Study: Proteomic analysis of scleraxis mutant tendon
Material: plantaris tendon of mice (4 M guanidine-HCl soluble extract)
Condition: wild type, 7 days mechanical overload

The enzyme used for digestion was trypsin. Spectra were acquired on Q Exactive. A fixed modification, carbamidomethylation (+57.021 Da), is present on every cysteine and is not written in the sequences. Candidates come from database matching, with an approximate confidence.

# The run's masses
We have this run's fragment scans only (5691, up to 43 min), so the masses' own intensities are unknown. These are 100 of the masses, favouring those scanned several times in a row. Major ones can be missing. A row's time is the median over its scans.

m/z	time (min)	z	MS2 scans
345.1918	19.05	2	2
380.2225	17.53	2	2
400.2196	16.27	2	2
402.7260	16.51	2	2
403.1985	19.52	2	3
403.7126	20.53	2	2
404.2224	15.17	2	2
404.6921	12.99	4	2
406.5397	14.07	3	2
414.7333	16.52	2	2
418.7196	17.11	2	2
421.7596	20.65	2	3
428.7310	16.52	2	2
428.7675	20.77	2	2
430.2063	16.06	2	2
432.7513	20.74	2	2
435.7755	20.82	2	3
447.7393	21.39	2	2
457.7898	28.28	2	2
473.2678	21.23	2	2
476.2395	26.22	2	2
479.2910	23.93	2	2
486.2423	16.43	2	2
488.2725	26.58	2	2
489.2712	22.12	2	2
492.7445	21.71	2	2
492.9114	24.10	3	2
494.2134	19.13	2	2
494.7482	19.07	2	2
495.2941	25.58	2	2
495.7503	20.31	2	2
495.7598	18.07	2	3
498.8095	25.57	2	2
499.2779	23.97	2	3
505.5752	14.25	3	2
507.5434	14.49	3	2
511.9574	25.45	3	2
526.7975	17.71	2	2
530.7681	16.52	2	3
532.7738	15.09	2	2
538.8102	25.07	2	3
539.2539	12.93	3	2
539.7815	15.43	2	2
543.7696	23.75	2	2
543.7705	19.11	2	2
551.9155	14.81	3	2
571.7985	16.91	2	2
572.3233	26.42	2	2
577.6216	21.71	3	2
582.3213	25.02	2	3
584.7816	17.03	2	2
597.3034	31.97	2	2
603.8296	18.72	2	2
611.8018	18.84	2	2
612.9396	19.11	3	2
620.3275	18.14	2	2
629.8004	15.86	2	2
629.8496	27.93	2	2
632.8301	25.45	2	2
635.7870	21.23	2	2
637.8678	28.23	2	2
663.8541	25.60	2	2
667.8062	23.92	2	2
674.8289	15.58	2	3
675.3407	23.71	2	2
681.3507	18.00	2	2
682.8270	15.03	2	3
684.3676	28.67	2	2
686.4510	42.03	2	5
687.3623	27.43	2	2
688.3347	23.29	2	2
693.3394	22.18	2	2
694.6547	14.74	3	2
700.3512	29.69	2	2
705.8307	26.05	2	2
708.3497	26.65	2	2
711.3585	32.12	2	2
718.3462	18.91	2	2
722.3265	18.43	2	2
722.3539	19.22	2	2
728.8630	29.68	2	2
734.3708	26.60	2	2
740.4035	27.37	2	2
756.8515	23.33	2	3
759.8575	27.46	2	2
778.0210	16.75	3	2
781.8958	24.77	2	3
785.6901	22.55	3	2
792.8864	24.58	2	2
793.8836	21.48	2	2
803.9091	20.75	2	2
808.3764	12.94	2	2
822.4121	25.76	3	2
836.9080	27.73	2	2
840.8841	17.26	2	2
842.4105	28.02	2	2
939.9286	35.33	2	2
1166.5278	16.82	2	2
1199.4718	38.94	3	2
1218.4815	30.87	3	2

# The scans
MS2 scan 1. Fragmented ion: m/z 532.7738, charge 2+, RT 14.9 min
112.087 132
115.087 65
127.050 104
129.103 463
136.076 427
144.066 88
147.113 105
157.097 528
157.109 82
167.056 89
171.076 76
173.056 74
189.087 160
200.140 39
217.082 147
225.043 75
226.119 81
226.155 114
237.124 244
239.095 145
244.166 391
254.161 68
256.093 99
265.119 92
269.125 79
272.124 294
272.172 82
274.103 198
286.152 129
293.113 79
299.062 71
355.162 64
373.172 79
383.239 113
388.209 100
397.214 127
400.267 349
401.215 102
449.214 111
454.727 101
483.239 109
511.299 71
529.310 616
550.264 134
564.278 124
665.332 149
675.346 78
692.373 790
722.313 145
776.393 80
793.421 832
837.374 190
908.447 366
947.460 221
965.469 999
Shortlist:
  VGDTYERPK (99%)
From: Fibronectin (Fn1, P11276)
Peak assignments: 147.11 [y1]; 244.17 [y2]; 400.27 [y3]; 529.31 [y4]; 692.37 [y5]; 793.42 [y6]; 397.21 [y6^2]; 908.45 [y7]; 454.73 [y7^2]; 965.47 [y8]; 483.24 [y8^2]; 157.10 [b2]; 272.12 [b3]; 373.17 [b4]; 226.16 [y2-18]; 383.24 [y3-17]; 511.30 [y4-18]; 675.35 [y5-17]; 776.39 [y6-17]; 388.21 [y6-18^2]; 947.46 [y8-18]; 355.16 [b4-18]; 129.10 [a2]; 173.06 [int(GD)]; 189.09 [int(DT-28)]; 217.08 [int(DT)]; 237.12 [int(TY-28)]; 254.16 [int(RP)]; 256.09 [int(GDT-18)]; 265.12 [int(TY)]; 274.10 [int(GDT)]; 286.15 [int(ER)]; 293.11 [int(YE)]; 449.21 [int(YER)]; 550.26 [int(TYER)]; 112.09 [imm. R-17]; 136.08 [imm. Y]

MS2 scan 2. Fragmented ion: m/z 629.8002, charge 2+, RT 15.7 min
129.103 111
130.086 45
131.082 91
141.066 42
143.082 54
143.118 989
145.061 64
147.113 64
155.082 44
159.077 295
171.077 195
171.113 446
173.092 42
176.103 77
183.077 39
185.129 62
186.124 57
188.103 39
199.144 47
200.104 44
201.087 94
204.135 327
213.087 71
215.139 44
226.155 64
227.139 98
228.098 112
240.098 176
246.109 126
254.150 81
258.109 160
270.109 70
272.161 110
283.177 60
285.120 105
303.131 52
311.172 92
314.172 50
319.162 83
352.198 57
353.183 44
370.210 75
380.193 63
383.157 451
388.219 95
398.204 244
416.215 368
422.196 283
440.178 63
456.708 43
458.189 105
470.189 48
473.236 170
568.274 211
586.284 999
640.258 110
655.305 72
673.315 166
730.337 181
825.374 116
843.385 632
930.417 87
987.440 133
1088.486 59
Shortlist:
  GLTGSP(ox)GSP(ox)GPDGK (75%)
From: Collagen alpha-1(I) chain (Col1a1, P11087), if the peptide is right
Peak assignments: 147.11 [y1]; 204.14 [y2]; 319.16 [y3]; 473.24 [y5]; 730.34 [y8]; 422.20 [y9^2]; 930.42 [y10]; 987.44 [y11]; 1088.49 [y12]; 171.11 [b2]; 272.16 [b3]; 416.22 [b5]; 586.28 [b7]; 673.32 [b8]; 843.39 [b10]; 129.10 [y1-18]; 130.09 [y1-17]; 186.12 [y2-18]; 456.71 [y10-18^2]; 254.15 [b3-18]; 311.17 [b4-18]; 398.20 [b5-18]; 568.27 [b7-18]; 655.31 [b8-18]; 825.37 [b10-18]; 143.12 [a2]; 388.22 [a5]; 131.08 [int(TG-28)]; 141.07 [int(TG-18)]; 143.08 [int(P(ox)G-28)]; 145.06 [int(GS)]; 155.08 [int(GP)]; 159.08 [int(TG)]; 171.08 [int(P(ox)G)]; 173.09 [int(SP(ox)-28)]; 183.08 [int(SP(ox)-18)]; 201.09 [int(SP(ox))]; 213.09 [int(PD)]; 215.14 [int(LT)]; 228.10 [int(TGS-18)]; 240.10 [int(GSP(ox)-18)]; 246.11 [int(TGS)]; 258.11 [int(GSP(ox))]; 270.11 [int(GPD)]; 383.16 [int(P(ox)GPD)]; 440.18 [int(P(ox)GPDG)]

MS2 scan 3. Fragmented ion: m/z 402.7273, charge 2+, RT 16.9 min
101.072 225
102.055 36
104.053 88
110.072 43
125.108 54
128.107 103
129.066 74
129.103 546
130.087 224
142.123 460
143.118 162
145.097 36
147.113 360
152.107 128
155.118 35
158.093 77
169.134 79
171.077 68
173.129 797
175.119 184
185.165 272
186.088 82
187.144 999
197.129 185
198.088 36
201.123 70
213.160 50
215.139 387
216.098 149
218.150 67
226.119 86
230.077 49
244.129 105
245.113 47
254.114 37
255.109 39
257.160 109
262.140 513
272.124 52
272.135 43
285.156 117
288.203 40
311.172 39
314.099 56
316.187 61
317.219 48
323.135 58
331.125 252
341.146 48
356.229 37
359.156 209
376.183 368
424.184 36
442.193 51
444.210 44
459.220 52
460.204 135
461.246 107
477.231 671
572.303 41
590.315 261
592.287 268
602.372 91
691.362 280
Shortlist:
  ITITNDK (99%)
From: Heat shock cognate 71 kDa protein (Hspa8, P63017) (or a close relative)
Peak assignments: 147.11 [y1]; 262.14 [y2]; 376.18 [y3]; 477.23 [y4]; 590.32 [y5]; 691.36 [y6]; 215.14 [b2]; 129.10 [y1-18]; 130.09 [y1-17]; 244.13 [y2-18]; 245.11 [y2-17]; 359.16 [y3-17]; 459.22 [y4-18]; 460.20 [y4-17]; 572.30 [y5-18]; 197.13 [b2-18]; 187.14 [a2]; 198.09 [int(TN-18)]; 216.10 [int(TN)]; 230.08 [int(ND)]; 316.19 [int(TIT)]; 331.13 [int(TND)]; 444.21 [int(ITND)]

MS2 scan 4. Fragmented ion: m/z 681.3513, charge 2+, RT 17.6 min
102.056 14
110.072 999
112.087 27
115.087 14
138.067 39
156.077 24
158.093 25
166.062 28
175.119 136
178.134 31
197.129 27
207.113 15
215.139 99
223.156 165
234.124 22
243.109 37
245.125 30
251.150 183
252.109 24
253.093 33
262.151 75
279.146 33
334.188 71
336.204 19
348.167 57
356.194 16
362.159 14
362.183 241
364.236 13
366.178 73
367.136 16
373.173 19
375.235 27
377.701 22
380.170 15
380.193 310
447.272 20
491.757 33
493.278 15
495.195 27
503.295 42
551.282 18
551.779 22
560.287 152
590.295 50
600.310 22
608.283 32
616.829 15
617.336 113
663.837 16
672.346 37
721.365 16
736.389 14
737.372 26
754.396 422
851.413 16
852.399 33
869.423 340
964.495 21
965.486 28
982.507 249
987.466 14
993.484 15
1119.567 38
Shortlist:
  ELHLDHNQISR (99%)
From: Fibromodulin (Fmod, P50608)
Peak assignments: 175.12 [y1]; 262.15 [y2]; 375.24 [y3]; 503.30 [y4]; 617.34 [y5]; 754.40 [y6]; 377.70 [y6^2]; 869.42 [y7]; 982.51 [y8]; 491.76 [y8^2]; 1119.57 [y9]; 560.29 [y9^2]; 616.83 [y10^2]; 380.19 [b3]; 493.28 [b4]; 987.47 [b8]; 158.09 [y1-17]; 245.13 [y2-17]; 600.31 [y5-17]; 736.39 [y6-18]; 737.37 [y6-17]; 851.41 [y7-18]; 852.40 [y7-17]; 964.50 [y8-18]; 965.49 [y8-17]; 551.28 [y9-18^2]; 551.78 [y9-17^2]; 362.18 [b3-18]; 590.30 [b5-18]; 102.06 [a1]; 215.14 [a2]; 672.35 [prec-18^2]; 223.16 [int(LH-28)]; 243.11 [int(NQ)]; 251.15 [int(LH)]; 252.11 [int(HN)]; 253.09 [int(DH)]; 356.19 [int(NQI)]; 364.24 [int(LHL)]; 366.18 [int(HLD)]; 367.14 [int(DHN)]; 380.17 [int(HNQ)]; 495.20 [int(DHNQ)]; 110.07 [imm. H]; 112.09 [imm. R-17]

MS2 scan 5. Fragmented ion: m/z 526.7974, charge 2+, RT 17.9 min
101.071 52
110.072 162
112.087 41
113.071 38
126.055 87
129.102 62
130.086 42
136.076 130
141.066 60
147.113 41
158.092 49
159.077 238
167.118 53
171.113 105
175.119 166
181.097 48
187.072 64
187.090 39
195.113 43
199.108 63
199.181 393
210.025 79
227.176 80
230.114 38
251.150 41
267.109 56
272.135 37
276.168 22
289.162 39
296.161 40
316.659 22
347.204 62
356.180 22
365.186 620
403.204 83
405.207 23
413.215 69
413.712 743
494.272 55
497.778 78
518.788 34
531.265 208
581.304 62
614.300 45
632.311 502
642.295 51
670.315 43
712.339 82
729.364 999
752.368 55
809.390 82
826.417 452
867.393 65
Shortlist:
  LLPPTQNNR (99%)
From: Collagen alpha-1(VI) chain (Col6a1, Q04857)
Peak assignments: 175.12 [y1]; 289.16 [y2]; 403.20 [y3]; 531.27 [y4]; 632.31 [y5]; 316.66 [y5^2]; 729.36 [y6]; 365.19 [y6^2]; 826.42 [y7]; 413.71 [y7^2]; 227.18 [b2]; 158.09 [y1-17]; 272.14 [y2-17]; 614.30 [y5-18]; 712.34 [y6-17]; 356.18 [y6-18^2]; 809.39 [y7-17]; 199.18 [a2]; 167.12 [int(PP-28)]; 171.11 [int(PT-28)]; 181.10 [int(PT-18)]; 195.11 [int(PP)]; 199.11 [int(PT)]; 230.11 [int(TQ)]; 296.16 [int(PPT)]; 101.07 [imm. Q]; 112.09 [imm. R-17]

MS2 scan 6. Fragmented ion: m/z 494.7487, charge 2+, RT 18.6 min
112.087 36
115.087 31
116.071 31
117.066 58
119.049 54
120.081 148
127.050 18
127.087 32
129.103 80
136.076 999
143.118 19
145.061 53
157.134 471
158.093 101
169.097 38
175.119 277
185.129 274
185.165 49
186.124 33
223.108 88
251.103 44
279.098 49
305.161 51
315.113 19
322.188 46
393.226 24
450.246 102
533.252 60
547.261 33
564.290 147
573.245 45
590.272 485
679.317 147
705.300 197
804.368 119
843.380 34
Shortlist:
  ALVDGPCTR (99%)
From: Large ribosomal subunit protein eL14 (Rpl14, Q9CR57)
Peak assignments: 175.12 [y1]; 533.25 [y4]; 590.27 [y5]; 705.30 [y6]; 804.37 [y7]; 185.13 [b2]; 158.09 [y1-17]; 573.25 [y5-17]; 157.13 [a2]; 315.11 [int(GPC)]; 112.09 [imm. R-17]
Looks chimeric with: GSYDNGAFR, charge 2, m/z 493.72; its peaks: 145.06 [b2]; 322.19 [y2]; 393.23 [y3]; 450.25 [y4]; 564.29 [y5]; 679.32 [y6]

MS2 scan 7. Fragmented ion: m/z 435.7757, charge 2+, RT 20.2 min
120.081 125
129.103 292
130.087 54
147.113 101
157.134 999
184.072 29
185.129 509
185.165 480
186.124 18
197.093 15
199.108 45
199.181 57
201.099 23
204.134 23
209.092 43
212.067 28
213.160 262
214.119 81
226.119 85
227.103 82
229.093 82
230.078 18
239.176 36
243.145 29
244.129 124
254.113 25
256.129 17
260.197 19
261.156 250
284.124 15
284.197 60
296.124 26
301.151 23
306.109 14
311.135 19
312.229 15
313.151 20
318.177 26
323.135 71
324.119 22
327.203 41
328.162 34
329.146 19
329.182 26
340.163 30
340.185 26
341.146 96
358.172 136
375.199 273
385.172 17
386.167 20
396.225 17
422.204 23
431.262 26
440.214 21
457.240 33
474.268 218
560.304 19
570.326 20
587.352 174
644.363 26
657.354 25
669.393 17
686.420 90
Shortlist:
  ALVLVNNK (99%)
From: Biglycan (Bgn, P28653)
Peak assignments: 147.11 [y1]; 261.16 [y2]; 375.20 [y3]; 474.27 [y4]; 587.35 [y5]; 686.42 [y6]; 185.13 [b2]; 284.20 [b3]; 129.10 [y1-18]; 130.09 [y1-17]; 243.15 [y2-18]; 244.13 [y2-17]; 358.17 [y3-17]; 457.24 [y4-17]; 570.33 [y5-17]; 669.39 [y6-17]; 157.13 [a2]; 185.17 [int(LV-28)]; 186.12 [int(VN-28)]; 201.10 [int(NN-28)]; 213.16 [int(LV)]; 214.12 [int(VN)]; 229.09 [int(NN)]; 312.23 [int(VLV)]; 327.20 [int(LVN)]; 328.16 [int(VNN)]

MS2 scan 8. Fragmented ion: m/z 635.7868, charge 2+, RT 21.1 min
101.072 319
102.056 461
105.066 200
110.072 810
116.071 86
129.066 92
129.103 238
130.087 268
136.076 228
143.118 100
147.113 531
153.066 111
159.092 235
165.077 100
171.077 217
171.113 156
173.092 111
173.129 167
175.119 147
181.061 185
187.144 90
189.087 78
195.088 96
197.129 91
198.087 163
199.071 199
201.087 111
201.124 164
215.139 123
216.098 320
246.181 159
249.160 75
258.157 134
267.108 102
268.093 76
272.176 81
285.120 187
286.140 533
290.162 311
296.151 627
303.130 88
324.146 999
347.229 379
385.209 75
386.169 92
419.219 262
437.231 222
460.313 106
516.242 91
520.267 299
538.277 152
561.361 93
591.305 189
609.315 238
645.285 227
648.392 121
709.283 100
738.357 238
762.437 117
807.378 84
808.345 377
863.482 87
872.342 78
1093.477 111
Shortlist:
  LGDLYEEEM(ox)R (90%)
From: Vimentin (Vim, P20152)
Peak assignments: 175.12 [y1]; 709.28 [y5]; 872.34 [y6]; 171.11 [b2]; 286.14 [b3]; 258.16 [y2-64]; 516.24 [y4-64]; 645.29 [y5-64]; 808.35 [y6-64]; 1093.48 [y9-64]; 143.12 [a2]; 102.06 [imm. E]; 136.08 [imm. Y]
Looks chimeric with: HWLTAESQSTNSTITVK, charge 3, m/z 634.99; its peaks: 147.11 [y1]; 246.18 [y2]; 324.15 [b2]; 347.23 [y3]; 437.23 [b3]; 460.31 [y4]; 538.28 [b4]; 561.36 [y5]; 609.32 [b5]; 648.39 [y6]; 738.36 [b6]; 762.44 [y7]; 863.48 [y8]

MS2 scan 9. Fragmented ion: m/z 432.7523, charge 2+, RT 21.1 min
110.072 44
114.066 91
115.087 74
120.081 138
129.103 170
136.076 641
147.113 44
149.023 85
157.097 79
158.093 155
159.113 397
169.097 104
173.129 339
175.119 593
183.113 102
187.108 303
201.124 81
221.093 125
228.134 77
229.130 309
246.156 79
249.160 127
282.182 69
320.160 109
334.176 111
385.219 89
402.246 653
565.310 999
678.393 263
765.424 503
Shortlist:
  VSIYGVAR (99%)
From: Tenascin (Tnc, Q80YX1)
Peak assignments: 175.12 [y1]; 246.16 [y2]; 402.25 [y4]; 565.31 [y5]; 678.39 [y6]; 765.42 [y7]; 187.11 [b2]; 158.09 [y1-17]; 229.13 [y2-17]; 385.22 [y4-17]; 169.10 [b2-18]; 282.18 [b3-18]; 159.11 [a2]; 129.10 [int(GV-28)]; 157.10 [int(GV)]; 173.13 [int(SI-28)]; 183.11 [int(SI-18)]; 201.12 [int(SI)]; 221.09 [int(YG)]; 228.13 [int(GVA)]; 320.16 [int(YGV)]; 334.18 [int(IYG)]; 136.08 [imm. Y]

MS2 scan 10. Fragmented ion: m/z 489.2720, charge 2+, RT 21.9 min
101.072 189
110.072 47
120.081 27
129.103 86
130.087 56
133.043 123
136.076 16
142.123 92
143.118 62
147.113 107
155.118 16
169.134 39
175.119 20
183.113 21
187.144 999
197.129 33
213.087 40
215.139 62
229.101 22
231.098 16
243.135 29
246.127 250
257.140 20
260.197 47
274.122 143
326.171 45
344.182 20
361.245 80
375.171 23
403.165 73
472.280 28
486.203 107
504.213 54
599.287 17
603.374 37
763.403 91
Shortlist:
  TICIETIK (98%)
From: Fibrillin-1 (Fbn1, Q61554)
Peak assignments: 147.11 [y1]; 260.20 [y2]; 361.25 [y3]; 603.37 [y5]; 763.40 [y6]; 215.14 [b2]; 375.17 [b3]; 129.10 [y1-18]; 130.09 [y1-17]; 472.28 [y4-18]; 197.13 [b2-18]; 599.29 [b5-18]; 187.14 [a2]; 213.09 [int(ET-18)]; 231.10 [int(ET)]; 243.14 [int(IE)]; 246.13 [int(IC-28)]; 274.12 [int(IC)]; 326.17 [int(IET-18)]; 344.18 [int(IET)]; 403.17 [int(CIE)]; 504.21 [int(CIET)]; 133.04 [imm. C(cam)]

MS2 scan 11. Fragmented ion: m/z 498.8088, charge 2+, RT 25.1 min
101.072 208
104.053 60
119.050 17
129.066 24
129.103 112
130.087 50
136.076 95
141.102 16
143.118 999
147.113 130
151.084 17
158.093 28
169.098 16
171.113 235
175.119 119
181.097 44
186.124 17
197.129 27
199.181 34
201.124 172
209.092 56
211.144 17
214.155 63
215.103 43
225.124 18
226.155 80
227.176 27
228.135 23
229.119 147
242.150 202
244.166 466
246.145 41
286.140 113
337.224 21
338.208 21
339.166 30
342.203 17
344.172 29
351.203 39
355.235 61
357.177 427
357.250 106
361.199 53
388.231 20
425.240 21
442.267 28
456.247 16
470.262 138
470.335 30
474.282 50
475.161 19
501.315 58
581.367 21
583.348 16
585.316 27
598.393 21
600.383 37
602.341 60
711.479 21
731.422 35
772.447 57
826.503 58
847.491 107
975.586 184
Shortlist:
  AVDLQILPK (99%)
From: Large ribosomal subunit protein eL6 (Rpl6, P47911)
Peak assignments: 147.11 [y1]; 244.17 [y2]; 357.25 [y3]; 470.34 [y4]; 598.39 [y5]; 711.48 [y6]; 826.50 [y7]; 171.11 [b2]; 286.14 [b3]; 129.10 [y1-18]; 130.09 [y1-17]; 226.16 [y2-18]; 581.37 [y5-17]; 143.12 [a2]; 199.18 [int(IL-28)]; 201.12 [int(DL-28)]; 211.14 [int(LP)]; 214.16 [int(LQ-28)]; 215.10 [int(VD)]; 227.18 [int(IL)]; 229.12 [int(DL)]; 242.15 [int(LQ)]; 355.24 [int(LQI)]; 357.18 [int(DLQ)]; 456.25 [int(VDLQ)]; 470.26 [int(DLQI)]; 101.07 [imm. Q]

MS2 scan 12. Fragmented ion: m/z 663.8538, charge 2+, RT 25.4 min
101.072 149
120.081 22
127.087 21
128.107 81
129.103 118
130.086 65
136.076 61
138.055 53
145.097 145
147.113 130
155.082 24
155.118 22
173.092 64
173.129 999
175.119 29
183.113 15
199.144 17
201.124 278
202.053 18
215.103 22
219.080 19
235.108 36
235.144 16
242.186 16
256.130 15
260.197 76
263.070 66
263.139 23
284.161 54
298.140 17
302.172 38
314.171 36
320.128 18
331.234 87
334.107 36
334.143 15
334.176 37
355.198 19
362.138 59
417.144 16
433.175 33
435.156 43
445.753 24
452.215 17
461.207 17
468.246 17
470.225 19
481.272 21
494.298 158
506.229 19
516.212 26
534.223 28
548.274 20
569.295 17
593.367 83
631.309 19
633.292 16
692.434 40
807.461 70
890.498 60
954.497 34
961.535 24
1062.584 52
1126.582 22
Shortlist:
  TVTAM(ox)DVVYALK (99%)
From: Histone H4 (H4c1, P62806)
Peak assignments: 147.11 [y1]; 260.20 [y2]; 331.23 [y3]; 494.30 [y4]; 593.37 [y5]; 692.43 [y6]; 807.46 [y7]; 954.50 [y8]; 1126.58 [y10]; 201.12 [b2]; 302.17 [b3]; 129.10 [y1-18]; 130.09 [y1-17]; 242.19 [y2-18]; 890.50 [y8-64]; 961.54 [y9-64]; 1062.58 [y10-64]; 183.11 [b2-18]; 284.16 [b3-18]; 355.20 [b4-18]; 173.13 [a2]; 145.10 [int(TA-28)]; 155.08 [int(TA-18)]; 173.09 [int(TA)]; 199.14 [int(VV)]; 215.10 [int(DV)]; 219.08 [int(AM(ox))]; 235.11 [int(YA)]; 235.14 [int(VY-28)]; 263.07 [int(M(ox)D)]; 263.14 [int(VY)]; 314.17 [int(DVV)]; 320.13 [int(TAM(ox))]; 334.11 [int(AM(ox)D)]; 334.18 [int(VYA)]; 362.14 [int(M(ox)DV)]; 433.18 [int(AM(ox)DV)]; 435.16 [int(TAM(ox)D)]; 461.21 [int(M(ox)DVV)]; 136.08 [imm. Y]

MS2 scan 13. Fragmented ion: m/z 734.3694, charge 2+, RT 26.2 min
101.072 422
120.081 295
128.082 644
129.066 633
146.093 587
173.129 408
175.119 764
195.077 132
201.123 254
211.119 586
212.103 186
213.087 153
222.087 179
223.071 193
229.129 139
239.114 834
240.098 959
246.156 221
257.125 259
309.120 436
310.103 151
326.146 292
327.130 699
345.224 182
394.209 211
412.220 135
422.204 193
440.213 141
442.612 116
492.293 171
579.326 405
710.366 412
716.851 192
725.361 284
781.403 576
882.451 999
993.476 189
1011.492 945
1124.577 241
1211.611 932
Shortlist:
  QQSLETAMSFVAR (99%)
From: Collagen alpha-3(VI) chain (Col6a3, E9PWQ3)
Peak assignments: 175.12 [y1]; 246.16 [y2]; 345.22 [y3]; 492.29 [y4]; 579.33 [y5]; 710.37 [y6]; 781.40 [y7]; 882.45 [y8]; 1011.49 [y9]; 1124.58 [y10]; 1211.61 [y11]; 257.13 [b2]; 993.48 [y9-18]; 239.11 [b2-18]; 240.10 [b2-17]; 326.15 [b3-18]; 327.13 [b3-17]; 440.21 [b4-17]; 101.07 [a1]; 229.13 [a2]; 725.36 [prec-18^2]; 173.13 [int(SL-28)]; 201.12 [int(SL)]; 120.08 [imm. F]

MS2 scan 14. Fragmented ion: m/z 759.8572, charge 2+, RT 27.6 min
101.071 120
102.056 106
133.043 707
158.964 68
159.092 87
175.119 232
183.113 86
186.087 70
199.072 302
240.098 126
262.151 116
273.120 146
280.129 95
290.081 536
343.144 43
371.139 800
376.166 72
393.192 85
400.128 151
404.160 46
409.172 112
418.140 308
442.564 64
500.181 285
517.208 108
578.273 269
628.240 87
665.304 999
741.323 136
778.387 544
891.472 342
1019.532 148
Shortlist:
  (pyro)-QVCEQLISGQMSR (99%)
From: Collagen alpha-1(XII) chain (Col12a1, Q60847)
Peak assignments: 175.12 [y1]; 262.15 [y2]; 393.19 [y3]; 578.27 [y5]; 665.30 [y6]; 778.39 [y7]; 891.47 [y8]; 1019.53 [y9]; 371.14 [b3]; 500.18 [b4]; 628.24 [b5]; 741.32 [b6]; 376.17 [y3-17]; 183.11 [a2]; 343.14 [a3]; 186.09 [int(GQ)]; 273.12 [int(SGQ)]; 290.08 [int(CE)]; 400.13 [int(CEQ-18)]; 404.16 [int(SGQM)]; 418.14 [int(CEQ)]; 517.21 [int(VCEQ)]; 101.07 [imm. Q]; 102.06 [imm. E]; 133.04 [imm. C(cam)]

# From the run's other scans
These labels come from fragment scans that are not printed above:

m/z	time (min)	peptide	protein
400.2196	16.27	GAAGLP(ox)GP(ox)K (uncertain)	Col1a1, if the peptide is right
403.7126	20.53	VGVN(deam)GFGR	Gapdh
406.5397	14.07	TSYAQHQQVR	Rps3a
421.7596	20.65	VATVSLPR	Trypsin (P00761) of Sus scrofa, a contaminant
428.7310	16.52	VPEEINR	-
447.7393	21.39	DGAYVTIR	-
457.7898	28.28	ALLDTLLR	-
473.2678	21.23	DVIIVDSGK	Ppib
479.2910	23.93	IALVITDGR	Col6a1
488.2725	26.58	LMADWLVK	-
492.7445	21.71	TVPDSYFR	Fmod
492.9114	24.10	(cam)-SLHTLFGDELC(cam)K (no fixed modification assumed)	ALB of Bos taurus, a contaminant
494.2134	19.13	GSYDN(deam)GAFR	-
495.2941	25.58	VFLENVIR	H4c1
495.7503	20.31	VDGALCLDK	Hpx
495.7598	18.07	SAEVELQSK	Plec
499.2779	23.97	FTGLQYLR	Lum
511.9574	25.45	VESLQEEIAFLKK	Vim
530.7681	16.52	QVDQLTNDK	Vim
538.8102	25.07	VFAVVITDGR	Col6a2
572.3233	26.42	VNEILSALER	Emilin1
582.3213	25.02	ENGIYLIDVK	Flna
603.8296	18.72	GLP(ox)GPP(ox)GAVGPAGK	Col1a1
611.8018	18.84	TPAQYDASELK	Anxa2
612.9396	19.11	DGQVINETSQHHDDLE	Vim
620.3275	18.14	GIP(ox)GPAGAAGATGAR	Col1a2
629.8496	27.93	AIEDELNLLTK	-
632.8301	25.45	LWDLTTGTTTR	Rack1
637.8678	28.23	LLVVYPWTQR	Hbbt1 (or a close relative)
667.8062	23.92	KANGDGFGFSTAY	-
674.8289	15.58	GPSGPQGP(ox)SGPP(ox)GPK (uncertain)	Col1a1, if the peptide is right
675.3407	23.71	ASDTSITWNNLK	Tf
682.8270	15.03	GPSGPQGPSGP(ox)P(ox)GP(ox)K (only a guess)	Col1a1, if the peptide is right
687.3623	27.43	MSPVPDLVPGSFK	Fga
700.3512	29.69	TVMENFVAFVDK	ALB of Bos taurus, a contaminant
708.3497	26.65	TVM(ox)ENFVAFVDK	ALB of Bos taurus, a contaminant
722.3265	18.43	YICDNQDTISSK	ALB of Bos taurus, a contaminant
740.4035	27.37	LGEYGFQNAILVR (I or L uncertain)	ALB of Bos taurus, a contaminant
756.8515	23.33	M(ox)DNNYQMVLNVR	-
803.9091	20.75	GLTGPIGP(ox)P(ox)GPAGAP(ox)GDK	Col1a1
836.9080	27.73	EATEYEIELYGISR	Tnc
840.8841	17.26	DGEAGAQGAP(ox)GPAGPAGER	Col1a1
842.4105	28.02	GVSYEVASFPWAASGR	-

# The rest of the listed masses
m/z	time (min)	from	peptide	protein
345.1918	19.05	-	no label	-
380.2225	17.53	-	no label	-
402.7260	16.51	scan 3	ITITNDK	Hspa8 (or a close relative)
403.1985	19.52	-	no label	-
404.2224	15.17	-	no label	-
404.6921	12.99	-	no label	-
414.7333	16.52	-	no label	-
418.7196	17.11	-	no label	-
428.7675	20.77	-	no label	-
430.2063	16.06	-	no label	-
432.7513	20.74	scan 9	VSIYGVAR	Tnc
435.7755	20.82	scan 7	ALVLVNNK	Bgn
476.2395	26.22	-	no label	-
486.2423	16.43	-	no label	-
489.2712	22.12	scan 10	TICIETIK	Fbn1
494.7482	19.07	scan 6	ALVDGPCTR	Rpl14
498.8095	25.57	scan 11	AVDLQILPK	Rpl6
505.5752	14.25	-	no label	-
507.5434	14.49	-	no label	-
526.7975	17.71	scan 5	LLPPTQNNR	Col6a1
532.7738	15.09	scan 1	VGDTYERPK	Fn1
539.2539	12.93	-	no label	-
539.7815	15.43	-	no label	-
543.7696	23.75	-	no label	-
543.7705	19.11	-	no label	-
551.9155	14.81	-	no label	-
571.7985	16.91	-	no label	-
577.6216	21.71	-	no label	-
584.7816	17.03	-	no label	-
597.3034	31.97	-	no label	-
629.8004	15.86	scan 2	GLTGSP(ox)GSP(ox)GPDGK (uncertain)	Col1a1, if the peptide is right
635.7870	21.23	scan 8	LGDLYEEEM(ox)R	Vim
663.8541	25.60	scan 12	TVTAM(ox)DVVYALK	H4c1
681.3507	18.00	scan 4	ELHLDHNQISR	Fmod
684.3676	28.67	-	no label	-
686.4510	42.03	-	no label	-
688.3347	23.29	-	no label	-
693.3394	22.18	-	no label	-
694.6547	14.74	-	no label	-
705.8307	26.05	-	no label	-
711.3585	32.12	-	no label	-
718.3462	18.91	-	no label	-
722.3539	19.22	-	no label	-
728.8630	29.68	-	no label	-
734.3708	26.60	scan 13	QQSLETAMSFVAR	Col6a3
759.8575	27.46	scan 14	(pyro)-QVCEQLISGQMSR	Col12a1
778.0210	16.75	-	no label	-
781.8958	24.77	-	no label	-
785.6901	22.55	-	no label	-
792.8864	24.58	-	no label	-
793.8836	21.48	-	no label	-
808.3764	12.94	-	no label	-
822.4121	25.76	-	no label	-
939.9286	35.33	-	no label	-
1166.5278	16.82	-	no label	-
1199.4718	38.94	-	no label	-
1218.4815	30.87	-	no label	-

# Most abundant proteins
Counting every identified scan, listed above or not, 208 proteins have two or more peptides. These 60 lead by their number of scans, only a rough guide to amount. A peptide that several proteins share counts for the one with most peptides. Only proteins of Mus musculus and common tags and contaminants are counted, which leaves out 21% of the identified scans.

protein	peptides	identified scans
Fibronectin (Fn1, P11276)	75	101
Albumin (ALB, P02769, Bos taurus), a common contaminant	55	91
Collagen alpha-1(XII) chain (Col12a1, Q60847)	62	76
Vimentin (Vim, P20152)	47	76
Collagen alpha-3(VI) chain (Col6a3, E9PWQ3)	57	70
Tenascin (Tnc, Q80YX1)	53	63
Collagen alpha-1(I) chain (Col1a1, P11087)	32	60
Collagen alpha-2(I) chain (Col1a2, Q01149)	37	56
Prelamin-A/C (Lmna, P48678)	35	46
Tenascin XB (Tnxb, A0A5F8MPH8)	35	36
Fibrinogen beta chain (Fgb, Q8K0E8)	26	35
Collagen alpha-2(VI) chain (Col6a2, Q02788)	23	32
Actin, cytoplasmic 2 (Actg1, P63260) (or a close relative)	15	30
Myosin-9 (Myh9, Q8VDD5)	26	29
Collagen alpha-1(VI) chain (Col6a1, Q04857)	21	29
Albumin (Alb, P07724)	24	28
Pyruvate kinase PKM (Pkm, P52480)	23	27
Plectin (Plec, Q9QXS1)	26	26
Biglycan (Bgn, P28653)	18	26
Thrombospondin-4 (Thbs4, Q9Z1T2)	17	24
Fibrinogen alpha chain (Fga, E9PV24)	16	23
Keratin, type I cytoskeletal 9 (KRT9, P35527, Homo sapiens), a common contaminant	18	22
Keratin, type I cytoskeletal 10 (KRT10, P13645, Homo sapiens), a common contaminant	18	22
Histone H4 (H4c1, P62806)	11	22
Ribosome-binding protein 1 (Rrbp1, Q99PL5)	19	21
Filamin-A (Flna, Q8BTM8)	20	20
Fibromodulin (Fmod, P50608)	10	20
Endoplasmic reticulum chaperone BiP (Hspa5, P20029)	16	19
Trypsin (P00761, Sus scrofa), a common contaminant	14	19
Keratin, type II cytoskeletal 1 (KRT1, P04264, Homo sapiens), a common contaminant	14	19
Collagen alpha-1(III) chain (Col3a1, P08121)	15	17
Periostin (Postn, Q62009)	14	17
Prolargin (Prelp, Q9JK53)	13	17
Fibrillin-1 (Fbn1, Q61554)	16	16
ATP synthase F(1) complex subunit alpha, mitochondrial (Atp5f1a, Q03265)	15	16
Histone H2B type 1-C/E/G (H2bc4, Q6ZWY9) (or a close relative)	8	16
Beta-globin (Hbbt1, A8DUK2)	7	16
Tenascin-N (Tnn, Q80Z71)	15	15
Keratin, type II cytoskeletal 2 epidermal (KRT2, P35908, Homo sapiens), a common contaminant	15	15
Decorin (Dcn, P28654)	10	15
Vigilin (Hdlbp, Q8VDJ3)	14	14
Thrombospondin-1 (Thbs1, P35441)	13	14
Pigment epithelium-derived factor (Serpinf1, P97298)	13	14
Procollagen C-endopeptidase enhancer 1 (Pcolce, Q61398)	12	14
Asporin (Aspn, Q99MQ4)	12	14
Cartilage oligomeric matrix protein (Comp, Q9R0G6)	11	14
Glyceraldehyde-3-phosphate dehydrogenase (Gapdh, P16858)	11	13
Heat shock cognate 71 kDa protein (Hspa8, P63017)	12	12
Basement membrane-specific heparan sulfate proteoglycan core protein (Hspg2, Q05793)	12	12
Glutamate dehydrogenase 1, mitochondrial (Glud1, P26443)	11	12
Annexin A2 (Anxa2, P07356)	11	12
Fibrinogen gamma chain (Fgg, Q8VCM7)	10	12
Alpha-enolase (Eno1, P17182)	10	12
Elongation factor 1-alpha 1 (Eef1a1, P10126)	9	12
Transforming growth factor-beta-induced protein ig-h3 (Tgfbi, P82198)	10	11
Inter-alpha-trypsin inhibitor heavy chain H1 (Itih1, Q61702)	10	11
Large ribosomal subunit protein uL11 (Rpl12, P35979)	7	11
Gelsolin (Gsn, P13020)	9	10
Small ribosomal subunit protein eS1 (Rps3a, P97351)	7	10
Protein disulfide-isomerase A3 (Pdia3, P27773)	9	9